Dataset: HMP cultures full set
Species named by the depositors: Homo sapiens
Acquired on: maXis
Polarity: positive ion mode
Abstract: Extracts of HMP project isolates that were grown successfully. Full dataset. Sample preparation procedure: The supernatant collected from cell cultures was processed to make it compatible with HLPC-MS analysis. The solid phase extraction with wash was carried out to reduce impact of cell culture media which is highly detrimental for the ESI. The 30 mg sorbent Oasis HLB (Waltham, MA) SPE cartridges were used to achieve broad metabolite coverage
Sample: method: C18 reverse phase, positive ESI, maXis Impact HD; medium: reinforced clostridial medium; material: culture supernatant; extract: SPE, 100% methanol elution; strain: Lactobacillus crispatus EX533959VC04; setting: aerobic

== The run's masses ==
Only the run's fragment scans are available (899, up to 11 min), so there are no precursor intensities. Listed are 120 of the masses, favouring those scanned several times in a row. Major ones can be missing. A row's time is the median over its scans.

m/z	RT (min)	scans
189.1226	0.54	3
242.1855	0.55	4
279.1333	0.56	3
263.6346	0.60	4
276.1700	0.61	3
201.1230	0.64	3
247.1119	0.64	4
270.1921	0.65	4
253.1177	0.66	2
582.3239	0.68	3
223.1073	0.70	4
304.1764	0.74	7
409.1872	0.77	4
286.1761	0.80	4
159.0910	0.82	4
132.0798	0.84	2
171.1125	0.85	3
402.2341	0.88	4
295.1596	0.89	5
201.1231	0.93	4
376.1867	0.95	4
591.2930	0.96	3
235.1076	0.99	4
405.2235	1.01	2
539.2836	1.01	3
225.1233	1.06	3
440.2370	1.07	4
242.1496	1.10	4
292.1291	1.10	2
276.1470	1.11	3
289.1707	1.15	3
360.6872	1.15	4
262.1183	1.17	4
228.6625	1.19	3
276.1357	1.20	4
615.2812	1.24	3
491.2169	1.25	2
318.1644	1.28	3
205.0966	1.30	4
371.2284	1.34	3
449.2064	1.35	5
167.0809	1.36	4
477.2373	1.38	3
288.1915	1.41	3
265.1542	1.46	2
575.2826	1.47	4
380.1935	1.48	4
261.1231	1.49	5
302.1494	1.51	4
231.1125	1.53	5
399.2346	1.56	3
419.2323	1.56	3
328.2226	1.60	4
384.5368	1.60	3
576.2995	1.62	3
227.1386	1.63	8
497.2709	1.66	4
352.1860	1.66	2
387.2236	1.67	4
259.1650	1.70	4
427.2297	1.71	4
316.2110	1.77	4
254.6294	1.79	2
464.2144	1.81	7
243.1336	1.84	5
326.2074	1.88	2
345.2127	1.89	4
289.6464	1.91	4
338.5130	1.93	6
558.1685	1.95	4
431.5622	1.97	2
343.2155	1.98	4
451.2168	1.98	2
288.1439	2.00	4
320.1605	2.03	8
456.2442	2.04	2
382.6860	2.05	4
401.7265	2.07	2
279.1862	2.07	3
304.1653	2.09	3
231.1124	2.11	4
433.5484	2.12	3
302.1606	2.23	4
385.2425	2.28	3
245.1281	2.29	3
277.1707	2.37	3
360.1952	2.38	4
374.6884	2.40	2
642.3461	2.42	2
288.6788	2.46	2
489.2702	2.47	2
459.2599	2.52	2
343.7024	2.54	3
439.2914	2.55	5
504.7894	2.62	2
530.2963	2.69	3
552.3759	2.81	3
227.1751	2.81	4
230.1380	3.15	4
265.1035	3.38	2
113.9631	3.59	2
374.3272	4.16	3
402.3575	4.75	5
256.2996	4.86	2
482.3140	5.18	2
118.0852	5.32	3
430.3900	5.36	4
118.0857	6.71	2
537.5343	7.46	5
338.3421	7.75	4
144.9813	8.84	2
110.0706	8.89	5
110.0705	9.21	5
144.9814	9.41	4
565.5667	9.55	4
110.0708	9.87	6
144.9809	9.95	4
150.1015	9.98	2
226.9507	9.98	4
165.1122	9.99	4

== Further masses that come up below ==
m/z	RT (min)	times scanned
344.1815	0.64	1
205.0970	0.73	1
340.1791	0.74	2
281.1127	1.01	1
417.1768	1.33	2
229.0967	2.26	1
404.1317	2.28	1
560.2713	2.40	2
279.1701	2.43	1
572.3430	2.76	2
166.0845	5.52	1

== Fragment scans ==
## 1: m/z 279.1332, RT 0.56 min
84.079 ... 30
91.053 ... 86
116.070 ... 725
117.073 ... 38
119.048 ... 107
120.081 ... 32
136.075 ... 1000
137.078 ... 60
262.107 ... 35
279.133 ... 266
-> tyrosyl-proline, C14H18N2O4, [M+H]+, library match (level 2). SMILES NC(Cc1ccc(O)cc1)C(=O)N1CCCC1C(=O)O. Compound class: Organic acids and derivatives / Carboxylic acids and derivatives.
Fragment ions: 279.133: C14H19N2O4+ precursor; 262.107: C14H16NO4+; 136.075: C8H10NO+ tyrosine immonium; 119.048: C8H7O+; 116.070: C5H10NO2+ from *N1CCCC1C(=O)O; 91.053: C7H7+ benzyl/tropylium

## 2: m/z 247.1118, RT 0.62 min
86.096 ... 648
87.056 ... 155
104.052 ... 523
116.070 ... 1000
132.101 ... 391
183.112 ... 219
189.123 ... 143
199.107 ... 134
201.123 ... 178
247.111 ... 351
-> [M+H]+ of C10H18N2O3S; a weak lead is Methionylproline, CSCCC(N)C(=O)N1CCCC1C(=O)O or something close to it. Estimated probability 0.68. Likely class: Carboxylic acids and derivatives.
Fragment ions: 247.111: C10H19N2O3S+ precursor; 201.123: C9H17N2O3+; 199.107: C9H15N2O3+; 189.123: C8H17N2O3+; 183.112: C9H15N2O2+; 132.101: C6H14NO2+; 116.070: C5H10NO2+; 104.052: C4H10NS+; 87.056: C3H7N2O+; 86.096: C5H12N+

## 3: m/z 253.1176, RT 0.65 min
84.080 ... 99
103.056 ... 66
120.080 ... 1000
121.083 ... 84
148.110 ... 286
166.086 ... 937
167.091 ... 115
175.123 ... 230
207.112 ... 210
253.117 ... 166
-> [M+H]+ of C12H16N2O4; a weak lead is Ser-phe, NC(CO)C(=O)NC(Cc1ccccc1)C(=O)O or something close to it. Estimated probability 0.64. Likely class: Carboxylic acids and derivatives.
Fragment ions: 253.117: C12H17N2O4+ precursor; 207.112: C11H15N2O2+; 175.123: C11H15N2+; 166.086: C9H12NO2+; 84.080: C5H10N+
Possible structures for C12H16N2O4 [M+H]+ (probability): 38% Ser-phe, NC(CO)C(=O)NC(Cc1ccccc1)C(=O)O; 3% H-Phe-Ser-OH, NC(Cc1ccccc1)C(=O)NC(CO)C(=O)O; 59% not listed

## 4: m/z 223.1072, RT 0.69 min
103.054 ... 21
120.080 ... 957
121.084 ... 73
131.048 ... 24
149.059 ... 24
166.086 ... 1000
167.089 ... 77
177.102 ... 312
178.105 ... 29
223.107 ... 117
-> C11H14N2O3, seen as [M+H]+. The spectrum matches Glycyl-L-phenylalanine, C(N)C(=O)NC(Cc1ccccc1)C(=O)O (MSI level 2).
Fragment ions: 223.107: C11H15N2O3+ precursor; 177.102: C10H13N2O+; 166.086: C9H12NO2+ from *NC(Cc1ccccc1)C(=O)O; 149.059: C9H9O2+ from *C(Cc1ccccc1)C(=O)O; 131.048: C9H7O+; 103.054: C8H7+

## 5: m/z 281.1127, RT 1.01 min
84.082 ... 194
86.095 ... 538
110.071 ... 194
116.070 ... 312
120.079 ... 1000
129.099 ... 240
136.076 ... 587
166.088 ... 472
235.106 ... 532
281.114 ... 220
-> [M+H]+ of C13H16N2O5; a weak lead is Asp-Phe, NC(CC(=O)O)C(=O)NC(Cc1ccccc1)C(=O)O or something close to it. Estimated probability 0.57. Likely class: Carboxylic acids and derivatives.
Fragment ions: 281.114: C13H17N2O5+ precursor; 235.106: C12H15N2O3+; 136.076: C8H10NO+; 116.070: C5H10NO2+; 86.095: C5H12N+

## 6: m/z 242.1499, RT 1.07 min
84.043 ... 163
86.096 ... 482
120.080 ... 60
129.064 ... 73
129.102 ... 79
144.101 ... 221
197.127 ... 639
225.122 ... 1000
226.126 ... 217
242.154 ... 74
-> [M+H]+ of C11H19N3O3; a weak lead is CC(C)CC1NC(=O)C(CCC(N)=O)NC1=O or something close to it. Estimated probability 0.68. Likely class: Carboxylic acids and derivatives.
Fragment ions: 225.122: C11H17N2O3+; 197.127: C10H17N2O2+; 144.101: C7H14NO2+; 129.064: C5H9N2O2+; 86.096: C5H12N+; 84.043: C4H6NO+

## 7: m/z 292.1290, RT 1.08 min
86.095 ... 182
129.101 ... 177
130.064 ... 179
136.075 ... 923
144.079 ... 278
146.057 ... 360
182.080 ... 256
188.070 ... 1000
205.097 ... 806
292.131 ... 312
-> Likely NC(CO)C(=O)NC(Cc1c[nH]c2ccccc12)C(=O)O or a close isomer (C14H17N3O4, [M+H]+). Estimated probability 0.72. Likely class: Carboxylic acids and derivatives.
Fragment ions: 292.131: C14H18N3O4+ precursor; 205.097: C11H13N2O2+; 188.070: C11H10NO2+; 182.080: C9H12NO3+; 136.075: C8H10NO+; 130.064: C9H8N+

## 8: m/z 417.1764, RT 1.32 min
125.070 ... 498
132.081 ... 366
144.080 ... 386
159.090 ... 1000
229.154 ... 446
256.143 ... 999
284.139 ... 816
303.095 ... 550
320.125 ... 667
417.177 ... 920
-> Likely O=C(O)CC(NC(=O)C(Cc1c[nH]c2ccccc12)NC(=O)C1CCCN1)C(=O)O or a close isomer (C20H24N4O6, [M+H]+). Estimated probability 0.76.
Fragment ions: 417.177: C20H25N4O6+ precursor; 303.095: C15H15N2O5+; 284.139: C16H18N3O2+; 256.143: C15H18N3O+; 159.090: C10H11N2+; 144.080: C10H10N+; 132.081: C9H10N+; 125.070: C6H9N2O+

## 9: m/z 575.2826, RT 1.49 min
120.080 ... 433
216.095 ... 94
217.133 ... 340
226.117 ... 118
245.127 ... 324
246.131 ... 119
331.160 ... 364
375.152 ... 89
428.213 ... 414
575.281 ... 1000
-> Likely NC(=O)CCC(NC(=O)C1CCCN1C(=O)C1CCCN1C(=O)C(N)Cc1ccccc1)C(=O)NC(CO)C(=O)O or a close isomer (C27H38N6O8, [M+H]+). Estimated probability 0.74. Likely class: Polypeptides.
Fragment ions: 575.281: C27H39N6O8+ precursor; 428.213: C18H30N5O7+; 331.160: C13H23N4O6+; 245.127: C14H17N2O2+; 217.133: C13H17N2O+; 216.095: C6H12N6O3+•

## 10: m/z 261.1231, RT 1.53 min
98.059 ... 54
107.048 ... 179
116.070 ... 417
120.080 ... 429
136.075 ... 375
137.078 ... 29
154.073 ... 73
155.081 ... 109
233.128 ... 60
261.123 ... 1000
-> Likely cyclo(tyrosyl-prolyl), O=C1NC(Cc2ccc(O)cc2)C(=O)N2CCCC12 or a close isomer (C14H16N2O3, [M+H]+). Estimated probability 0.88. Likely class: Carboxylic acids and derivatives.
Fragment ions: 261.123: C14H17N2O3+ precursor; 233.128: C13H17N2O2+; 155.081: C7H11N2O2+; 154.073: C7H10N2O2+•; 136.075: C8H10NO+; 116.070: C5H10NO2+; 107.048: C7H7O+; 98.059: C5H8NO+

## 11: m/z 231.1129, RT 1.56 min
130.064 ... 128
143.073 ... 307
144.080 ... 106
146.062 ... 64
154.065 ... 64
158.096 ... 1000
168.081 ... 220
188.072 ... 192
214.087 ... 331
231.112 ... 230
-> C13H14N2O2, seen as [M+H]+. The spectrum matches Tetrahydroharman-3-carboxylic acid, N1C(C(=O)O)Cc2c([nH]c3ccccc23)C1C (MSI level 2). Regioisomers cannot be ruled out by MS2.
Fragment ions: 231.112: C13H15N2O2+ precursor; 214.087: C13H12NO2+; 168.081: C12H10N+; 158.096: C11H12N+; 154.065: C11H8N+; 144.080: C10H10N+; 143.073: C10H9N+•; 130.064: C9H8N+ indolylmethyl (quinolinium)

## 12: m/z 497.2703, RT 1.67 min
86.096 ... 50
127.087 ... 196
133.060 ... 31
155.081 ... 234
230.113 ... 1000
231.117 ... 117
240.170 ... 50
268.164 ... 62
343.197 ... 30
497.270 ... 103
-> [M+H]+ of C22H36N6O7; a weak lead is CCC(C)C(NC(=O)C1CCCN1C(=O)CN)C(=O)N1CCCC1C(=O)NC(CC(N)=O)C(=O)O or something close to it. Estimated probability 0.52. Likely class: Polypeptides.
Fragment ions: 497.270: C22H37N6O7+ precursor; 268.164: C13H22N3O3+; 240.170: C12H22N3O2+; 230.113: C9H16N3O4+; 155.081: C7H11N2O2+; 127.087: C6H11N2O+; 86.096: C5H12N+

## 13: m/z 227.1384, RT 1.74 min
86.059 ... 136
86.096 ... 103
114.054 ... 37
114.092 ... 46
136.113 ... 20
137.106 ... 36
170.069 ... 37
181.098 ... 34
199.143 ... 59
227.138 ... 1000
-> Level 3: C11H18N2O3 | [M+H]+ | cyclo(L-Leu-L-4-Hyp) or isomer | CC(C)CC1NC(=O)C2CC(O)CN2C1=O. Belongs to Organic acids and derivatives > Carboxylic acids and derivatives.
Fragment ions: 227.138: C11H19N2O3+ precursor; 199.143: C10H19N2O2+; 170.069: C7H10N2O3+•; 136.113: C9H14N+; 114.054: C5H8NO2+; 86.096: C5H12N+; 86.059: C4H8NO+

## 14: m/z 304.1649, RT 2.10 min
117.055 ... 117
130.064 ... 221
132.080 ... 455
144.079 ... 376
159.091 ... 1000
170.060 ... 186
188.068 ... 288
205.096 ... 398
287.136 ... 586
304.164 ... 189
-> [M+H]+ of C16H21N3O3; a weak lead is tryptophylvaline, CC(C)C(NC(=O)C(N)Cc1c[nH]c2ccccc12)C(=O)O or something close to it. Estimated probability 0.56. Likely class: Carboxylic acids and derivatives.
Fragment ions: 304.164: C16H22N3O3+ precursor; 287.136: C16H19N2O3+; 205.096: C11H13N2O2+; 170.060: C11H8NO+; 159.091: C10H11N2+; 144.079: C10H10N+; 132.080: C9H10N+; 130.064: C9H8N+; 117.055: C5H9O3+

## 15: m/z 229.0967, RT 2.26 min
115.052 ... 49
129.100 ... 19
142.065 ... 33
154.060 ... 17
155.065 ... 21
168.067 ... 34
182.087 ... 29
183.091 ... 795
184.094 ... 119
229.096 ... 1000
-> Tentatively CC1=NC(C(=O)O)Cc2c1[nH]c1ccccc21 (C13H12N2O2, [M+H]+). A better scan would help confirm this. Estimated probability 0.56.
Fragment ions: 229.096: C13H13N2O2+ precursor; 183.091: C12H11N2+; 142.065: C10H8N+
Possible structures for C13H12N2O2 [M+H]+ (probability): 56% CC1=NC(C(=O)O)Cc2c1[nH]c1ccccc21; 44% not listed

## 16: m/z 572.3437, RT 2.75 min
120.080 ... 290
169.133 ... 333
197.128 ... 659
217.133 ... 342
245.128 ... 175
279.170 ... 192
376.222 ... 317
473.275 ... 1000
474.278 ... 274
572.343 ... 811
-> [M+H]+ of C30H45N5O6; a weak lead is CC(C)CC(NC(=O)C(Cc1ccccc1)NC(=O)C1CCCN1C(=O)C1CCCN1C(=O)C(N)C(C)C)C(=O)O or something close to it. Estimated probability 0.56. Likely class: Polypeptides.
Fragment ions: 572.343: C30H46N5O6+ precursor; 473.275: C25H37N4O5+; 376.222: C20H30N3O4+; 279.170: C15H23N2O3+; 245.128: C14H17N2O2+; 217.133: C13H17N2O+; 197.128: C10H17N2O2+; 169.133: C9H17N2O+

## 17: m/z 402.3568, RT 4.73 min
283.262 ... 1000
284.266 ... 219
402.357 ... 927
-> Likely 2-hexadecanoyloxyethyl-bis(2-hydroxyethyl)-methylazanium, CCCCCCCCCCCCCCCC(=O)OCC[N+](C)(CCO)CCO or a close isomer (C23H48NO4, [M]+). Estimated probability 0.70.
Fragment ions: 402.357: C23H48NO4+ precursor; 283.262: C18H35O2+

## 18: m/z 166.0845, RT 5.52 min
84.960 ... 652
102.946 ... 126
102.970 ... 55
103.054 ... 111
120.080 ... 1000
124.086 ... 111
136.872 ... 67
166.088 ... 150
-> Likely Phenylalanine, NC(Cc1ccccc1)C(=O)O or a close isomer (C9H11NO2, [M+H]+). Estimated probability 0.86.
Fragment ions: 103.054: C8H7+
Possible structures for C9H11NO2 [M+H]+ (probability): 45% Phenylalanine, NC(Cc1ccccc1)C(=O)O; 55% not listed

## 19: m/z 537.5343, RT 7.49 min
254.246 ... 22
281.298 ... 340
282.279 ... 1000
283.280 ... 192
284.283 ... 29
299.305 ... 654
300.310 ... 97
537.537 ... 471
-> [M+H]+ of C34H68N2O2; a weak lead is N-[2-(hexadecanoylamino)ethyl]hexadecanamide, CCCCCCCCCCCCCCCC(=O)NCCNC(=O)CCCCCCCCCCCCCCC or something close to it. Estimated probability 0.68. Likely class: Fatty Acyls.
Fragment ions: 537.537: C34H69N2O2+ precursor; 299.305: C18H39N2O+; 282.279: C18H36NO+

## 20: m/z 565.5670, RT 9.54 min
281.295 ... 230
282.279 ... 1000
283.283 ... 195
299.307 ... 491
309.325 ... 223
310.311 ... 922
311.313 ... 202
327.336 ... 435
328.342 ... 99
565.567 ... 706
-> Likely N-[2-(hexadecanoylamino)ethyl]octadecanamide, CCCCCCCCCCCCCCCCCC(=O)NCCNC(=O)CCCCCCCCCCCCCCC or a close isomer (C36H72N2O2, [M+H]+). Estimated probability 0.73.
Fragment ions: 565.567: C36H73N2O2+ precursor; 327.336: C20H43N2O+; 310.311: C20H40NO+; 309.325: C20H41N2+; 282.279: C18H36NO+; 281.295: C18H37N2+

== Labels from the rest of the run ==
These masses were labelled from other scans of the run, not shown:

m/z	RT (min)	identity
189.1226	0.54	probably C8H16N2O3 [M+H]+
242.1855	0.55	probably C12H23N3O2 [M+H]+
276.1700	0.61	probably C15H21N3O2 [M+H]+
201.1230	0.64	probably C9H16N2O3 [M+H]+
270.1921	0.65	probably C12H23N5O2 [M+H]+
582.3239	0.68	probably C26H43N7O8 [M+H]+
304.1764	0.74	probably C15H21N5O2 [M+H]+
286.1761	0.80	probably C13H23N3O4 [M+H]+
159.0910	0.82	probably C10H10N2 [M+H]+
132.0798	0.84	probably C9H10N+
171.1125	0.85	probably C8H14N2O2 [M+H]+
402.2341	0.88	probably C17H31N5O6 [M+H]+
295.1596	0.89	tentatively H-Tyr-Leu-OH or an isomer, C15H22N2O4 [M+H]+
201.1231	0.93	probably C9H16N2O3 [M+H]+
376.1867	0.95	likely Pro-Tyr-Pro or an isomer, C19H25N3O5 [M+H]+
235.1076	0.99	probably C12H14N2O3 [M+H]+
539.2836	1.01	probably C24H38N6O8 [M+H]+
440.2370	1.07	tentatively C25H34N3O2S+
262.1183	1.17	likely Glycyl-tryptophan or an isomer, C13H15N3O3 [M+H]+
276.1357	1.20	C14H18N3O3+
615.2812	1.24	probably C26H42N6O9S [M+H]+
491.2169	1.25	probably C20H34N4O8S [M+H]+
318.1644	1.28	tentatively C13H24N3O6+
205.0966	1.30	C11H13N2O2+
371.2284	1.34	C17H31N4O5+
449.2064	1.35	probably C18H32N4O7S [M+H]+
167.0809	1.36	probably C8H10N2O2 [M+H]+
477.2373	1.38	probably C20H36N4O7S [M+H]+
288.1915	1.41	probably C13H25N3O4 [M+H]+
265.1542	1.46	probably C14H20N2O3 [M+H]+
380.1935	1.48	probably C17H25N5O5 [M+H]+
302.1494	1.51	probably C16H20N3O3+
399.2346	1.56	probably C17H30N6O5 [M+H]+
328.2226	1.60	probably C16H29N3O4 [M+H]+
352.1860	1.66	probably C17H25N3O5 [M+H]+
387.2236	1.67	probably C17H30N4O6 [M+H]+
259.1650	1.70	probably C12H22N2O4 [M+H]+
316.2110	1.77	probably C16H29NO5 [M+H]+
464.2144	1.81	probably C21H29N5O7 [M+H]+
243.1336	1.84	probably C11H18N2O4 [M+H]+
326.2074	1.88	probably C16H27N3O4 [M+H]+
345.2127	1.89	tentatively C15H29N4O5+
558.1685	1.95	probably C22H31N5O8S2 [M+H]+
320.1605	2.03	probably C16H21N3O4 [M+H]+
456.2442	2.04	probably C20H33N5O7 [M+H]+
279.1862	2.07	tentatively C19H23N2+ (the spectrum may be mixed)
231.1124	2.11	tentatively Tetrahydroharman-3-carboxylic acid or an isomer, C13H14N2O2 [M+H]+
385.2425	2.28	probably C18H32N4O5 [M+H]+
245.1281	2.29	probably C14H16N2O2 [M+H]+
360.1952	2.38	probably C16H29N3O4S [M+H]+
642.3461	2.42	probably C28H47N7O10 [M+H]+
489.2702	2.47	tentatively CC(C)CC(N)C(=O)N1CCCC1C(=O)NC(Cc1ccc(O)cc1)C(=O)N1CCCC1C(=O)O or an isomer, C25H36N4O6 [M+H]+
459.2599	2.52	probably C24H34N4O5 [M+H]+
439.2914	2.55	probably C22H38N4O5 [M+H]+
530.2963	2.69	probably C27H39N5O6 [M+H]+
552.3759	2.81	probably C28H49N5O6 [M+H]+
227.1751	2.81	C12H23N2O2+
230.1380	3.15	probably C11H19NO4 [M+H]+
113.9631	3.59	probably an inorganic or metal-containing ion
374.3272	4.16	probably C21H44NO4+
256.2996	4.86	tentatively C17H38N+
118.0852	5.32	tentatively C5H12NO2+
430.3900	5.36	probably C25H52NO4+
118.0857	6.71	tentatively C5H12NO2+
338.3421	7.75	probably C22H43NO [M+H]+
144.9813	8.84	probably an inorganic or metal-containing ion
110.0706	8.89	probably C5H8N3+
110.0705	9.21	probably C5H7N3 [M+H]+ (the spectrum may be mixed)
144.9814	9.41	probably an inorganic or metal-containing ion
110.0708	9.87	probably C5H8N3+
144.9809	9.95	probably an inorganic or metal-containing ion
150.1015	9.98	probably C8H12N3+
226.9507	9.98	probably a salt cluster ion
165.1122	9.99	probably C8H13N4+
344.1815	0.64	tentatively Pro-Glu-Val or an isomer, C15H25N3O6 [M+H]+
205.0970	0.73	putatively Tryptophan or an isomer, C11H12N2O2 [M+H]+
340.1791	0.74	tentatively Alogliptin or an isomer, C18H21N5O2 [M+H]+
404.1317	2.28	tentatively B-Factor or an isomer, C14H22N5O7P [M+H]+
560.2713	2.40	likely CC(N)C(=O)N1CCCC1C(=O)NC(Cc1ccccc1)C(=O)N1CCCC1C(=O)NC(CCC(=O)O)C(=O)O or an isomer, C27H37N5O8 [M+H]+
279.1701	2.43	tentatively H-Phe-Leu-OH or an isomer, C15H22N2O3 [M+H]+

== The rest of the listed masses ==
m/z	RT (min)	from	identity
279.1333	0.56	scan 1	putatively tyrosyl-proline, C14H18N2O4 [M+H]+
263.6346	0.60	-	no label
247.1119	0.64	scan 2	tentatively Methionylproline or an isomer, C10H18N2O3S [M+H]+
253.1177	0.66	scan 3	tentatively Ser-phe or an isomer, C12H16N2O4 [M+H]+
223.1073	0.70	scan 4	putatively Glycyl-L-phenylalanine, C11H14N2O3 [M+H]+
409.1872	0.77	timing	probably [2M+H]+ of the molecule that gives 205.0970 (putatively Tryptophan or an isomer)
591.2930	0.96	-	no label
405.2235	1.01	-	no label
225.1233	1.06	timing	probably [M+H-NH3]+ of the molecule that gives 242.1496 (tentatively CC(C)CC1NC(=O)C(CCC(N)=O)NC1=O or an isomer)
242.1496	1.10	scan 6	tentatively CC(C)CC1NC(=O)C(CCC(N)=O)NC1=O or an isomer, C11H19N3O3 [M+H]+
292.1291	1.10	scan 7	likely NC(CO)C(=O)NC(Cc1c[nH]c2ccccc12)C(=O)O or an isomer, C14H17N3O4 [M+H]+
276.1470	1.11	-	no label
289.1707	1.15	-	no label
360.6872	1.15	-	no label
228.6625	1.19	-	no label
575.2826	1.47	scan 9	likely NC(=O)CCC(NC(=O)C1CCCN1C(=O)C1CCCN1C(=O)C(N)Cc1ccccc1)C(=O)NC(CO)C(=O)O or an isomer, C27H38N6O8 [M+H]+
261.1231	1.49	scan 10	likely cyclo(tyrosyl-prolyl) or an isomer, C14H16N2O3 [M+H]+
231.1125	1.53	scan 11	putatively Tetrahydroharman-3-carboxylic acid, C13H14N2O2 [M+H]+
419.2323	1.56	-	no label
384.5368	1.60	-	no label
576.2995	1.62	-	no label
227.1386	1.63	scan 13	tentatively cyclo(L-Leu-L-4-Hyp) or an isomer, C11H18N2O3 [M+H]+
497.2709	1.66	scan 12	tentatively CCC(C)C(NC(=O)C1CCCN1C(=O)CN)C(=O)N1CCCC1C(=O)NC(CC(N)=O)C(=O)O or an isomer, C22H36N6O7 [M+H]+
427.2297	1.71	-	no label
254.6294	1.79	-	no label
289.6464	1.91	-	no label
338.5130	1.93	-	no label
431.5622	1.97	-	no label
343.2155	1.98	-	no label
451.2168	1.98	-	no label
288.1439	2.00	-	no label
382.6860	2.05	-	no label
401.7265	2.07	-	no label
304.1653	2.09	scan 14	tentatively tryptophylvaline or an isomer, C16H21N3O3 [M+H]+
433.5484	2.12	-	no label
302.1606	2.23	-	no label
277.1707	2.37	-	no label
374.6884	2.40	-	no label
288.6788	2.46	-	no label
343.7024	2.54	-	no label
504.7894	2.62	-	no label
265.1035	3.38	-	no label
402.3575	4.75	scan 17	likely 2-hexadecanoyloxyethyl-bis(2-hydroxyethyl)-methylazanium or an isomer, C23H48NO4 [M]+, usually a lab contaminant
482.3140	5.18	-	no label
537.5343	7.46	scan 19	tentatively N-[2-(hexadecanoylamino)ethyl]hexadecanamide or an isomer, C34H68N2O2 [M+H]+, usually a lab contaminant
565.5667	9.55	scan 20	likely N-[2-(hexadecanoylamino)ethyl]octadecanamide or an isomer, C36H72N2O2 [M+H]+, usually a lab contaminant
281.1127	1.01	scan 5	tentatively Asp-Phe or an isomer, C13H16N2O5 [M+H]+
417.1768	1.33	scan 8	likely O=C(O)CC(NC(=O)C(Cc1c[nH]c2ccccc12)NC(=O)C1CCCN1)C(=O)O or an isomer, C20H24N4O6 [M+H]+
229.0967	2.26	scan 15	tentatively CC1=NC(C(=O)O)Cc2c1[nH]c1ccccc21, C13H12N2O2 [M+H]+
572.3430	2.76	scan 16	tentatively CC(C)CC(NC(=O)C(Cc1ccccc1)NC(=O)C1CCCN1C(=O)C1CCCN1C(=O)C(N)C(C)C)C(=O)O or an isomer, C30H45N5O6 [M+H]+
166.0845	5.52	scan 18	likely Phenylalanine or an isomer, C9H11NO2 [M+H]+

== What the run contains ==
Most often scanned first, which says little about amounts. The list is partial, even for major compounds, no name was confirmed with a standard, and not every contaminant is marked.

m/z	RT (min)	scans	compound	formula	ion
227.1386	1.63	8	tentatively cyclo(L-Leu-L-4-Hyp) or an isomer	C11H18N2O3	[M+H]+
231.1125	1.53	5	putatively Tetrahydroharman-3-carboxylic acid	C13H14N2O2	[M+H]+
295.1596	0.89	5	tentatively H-Tyr-Leu-OH or an isomer	C15H22N2O4	[M+H]+
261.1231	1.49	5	likely cyclo(tyrosyl-prolyl) or an isomer	C14H16N2O3	[M+H]+
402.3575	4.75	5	likely 2-hexadecanoyloxyethyl-bis(2-hydroxyethyl)-methylazanium or an isomer, usually a lab contaminant	C23H48NO4	[M]+
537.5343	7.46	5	tentatively N-[2-(hexadecanoylamino)ethyl]hexadecanamide or an isomer, usually a lab contaminant	C34H68N2O2	[M+H]+
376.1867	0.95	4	likely Pro-Tyr-Pro or an isomer	C19H25N3O5	[M+H]+
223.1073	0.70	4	putatively Glycyl-L-phenylalanine	C11H14N2O3	[M+H]+
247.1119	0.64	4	tentatively Methionylproline or an isomer	C10H18N2O3S	[M+H]+
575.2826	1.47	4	likely NC(=O)CCC(NC(=O)C1CCCN1C(=O)C1CCCN1C(=O)C(N)Cc1ccccc1)C(=O)NC(CO)C(=O)O or an isomer	C27H38N6O8	[M+H]+
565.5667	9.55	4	likely N-[2-(hexadecanoylamino)ethyl]octadecanamide or an isomer, usually a lab contaminant	C36H72N2O2	[M+H]+
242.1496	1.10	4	tentatively CC(C)CC1NC(=O)C(CCC(N)=O)NC1=O or an isomer	C11H19N3O3	[M+H]+
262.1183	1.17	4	likely Glycyl-tryptophan or an isomer	C13H15N3O3	[M+H]+
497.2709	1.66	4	tentatively CCC(C)C(NC(=O)C1CCCN1C(=O)CN)C(=O)N1CCCC1C(=O)NC(CC(N)=O)C(=O)O or an isomer	C22H36N6O7	[M+H]+
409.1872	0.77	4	putatively Tryptophan or an isomer	C11H12N2O2	probably [2M+H]+
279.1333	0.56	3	putatively tyrosyl-proline	C14H18N2O4	[M+H]+
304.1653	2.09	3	tentatively tryptophylvaline or an isomer	C16H21N3O3	[M+H]+
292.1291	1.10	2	likely NC(CO)C(=O)NC(Cc1c[nH]c2ccccc12)C(=O)O or an isomer	C14H17N3O4	[M+H]+
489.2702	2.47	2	tentatively CC(C)CC(N)C(=O)N1CCCC1C(=O)NC(Cc1ccc(O)cc1)C(=O)N1CCCC1C(=O)O or an isomer	C25H36N4O6	[M+H]+
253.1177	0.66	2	tentatively Ser-phe or an isomer	C12H16N2O4	[M+H]+
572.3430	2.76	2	tentatively CC(C)CC(NC(=O)C(Cc1ccccc1)NC(=O)C1CCCN1C(=O)C1CCCN1C(=O)C(N)C(C)C)C(=O)O or an isomer	C30H45N5O6	[M+H]+
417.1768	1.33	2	likely O=C(O)CC(NC(=O)C(Cc1c[nH]c2ccccc12)NC(=O)C1CCCN1)C(=O)O or an isomer	C20H24N4O6	[M+H]+
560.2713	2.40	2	likely CC(N)C(=O)N1CCCC1C(=O)NC(Cc1ccccc1)C(=O)N1CCCC1C(=O)NC(CCC(=O)O)C(=O)O or an isomer	C27H37N5O8	[M+H]+
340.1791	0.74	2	tentatively Alogliptin or an isomer	C18H21N5O2	[M+H]+
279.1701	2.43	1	tentatively H-Phe-Leu-OH or an isomer	C15H22N2O3	[M+H]+
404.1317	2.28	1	tentatively B-Factor or an isomer	C14H22N5O7P	[M+H]+
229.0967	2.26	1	tentatively CC1=NC(C(=O)O)Cc2c1[nH]c1ccccc21	C13H12N2O2	[M+H]+
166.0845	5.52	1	likely Phenylalanine or an isomer	C9H11NO2	[M+H]+
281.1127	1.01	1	tentatively Asp-Phe or an isomer	C13H16N2O5	[M+H]+
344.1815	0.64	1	tentatively Pro-Glu-Val or an isomer	C15H25N3O6	[M+H]+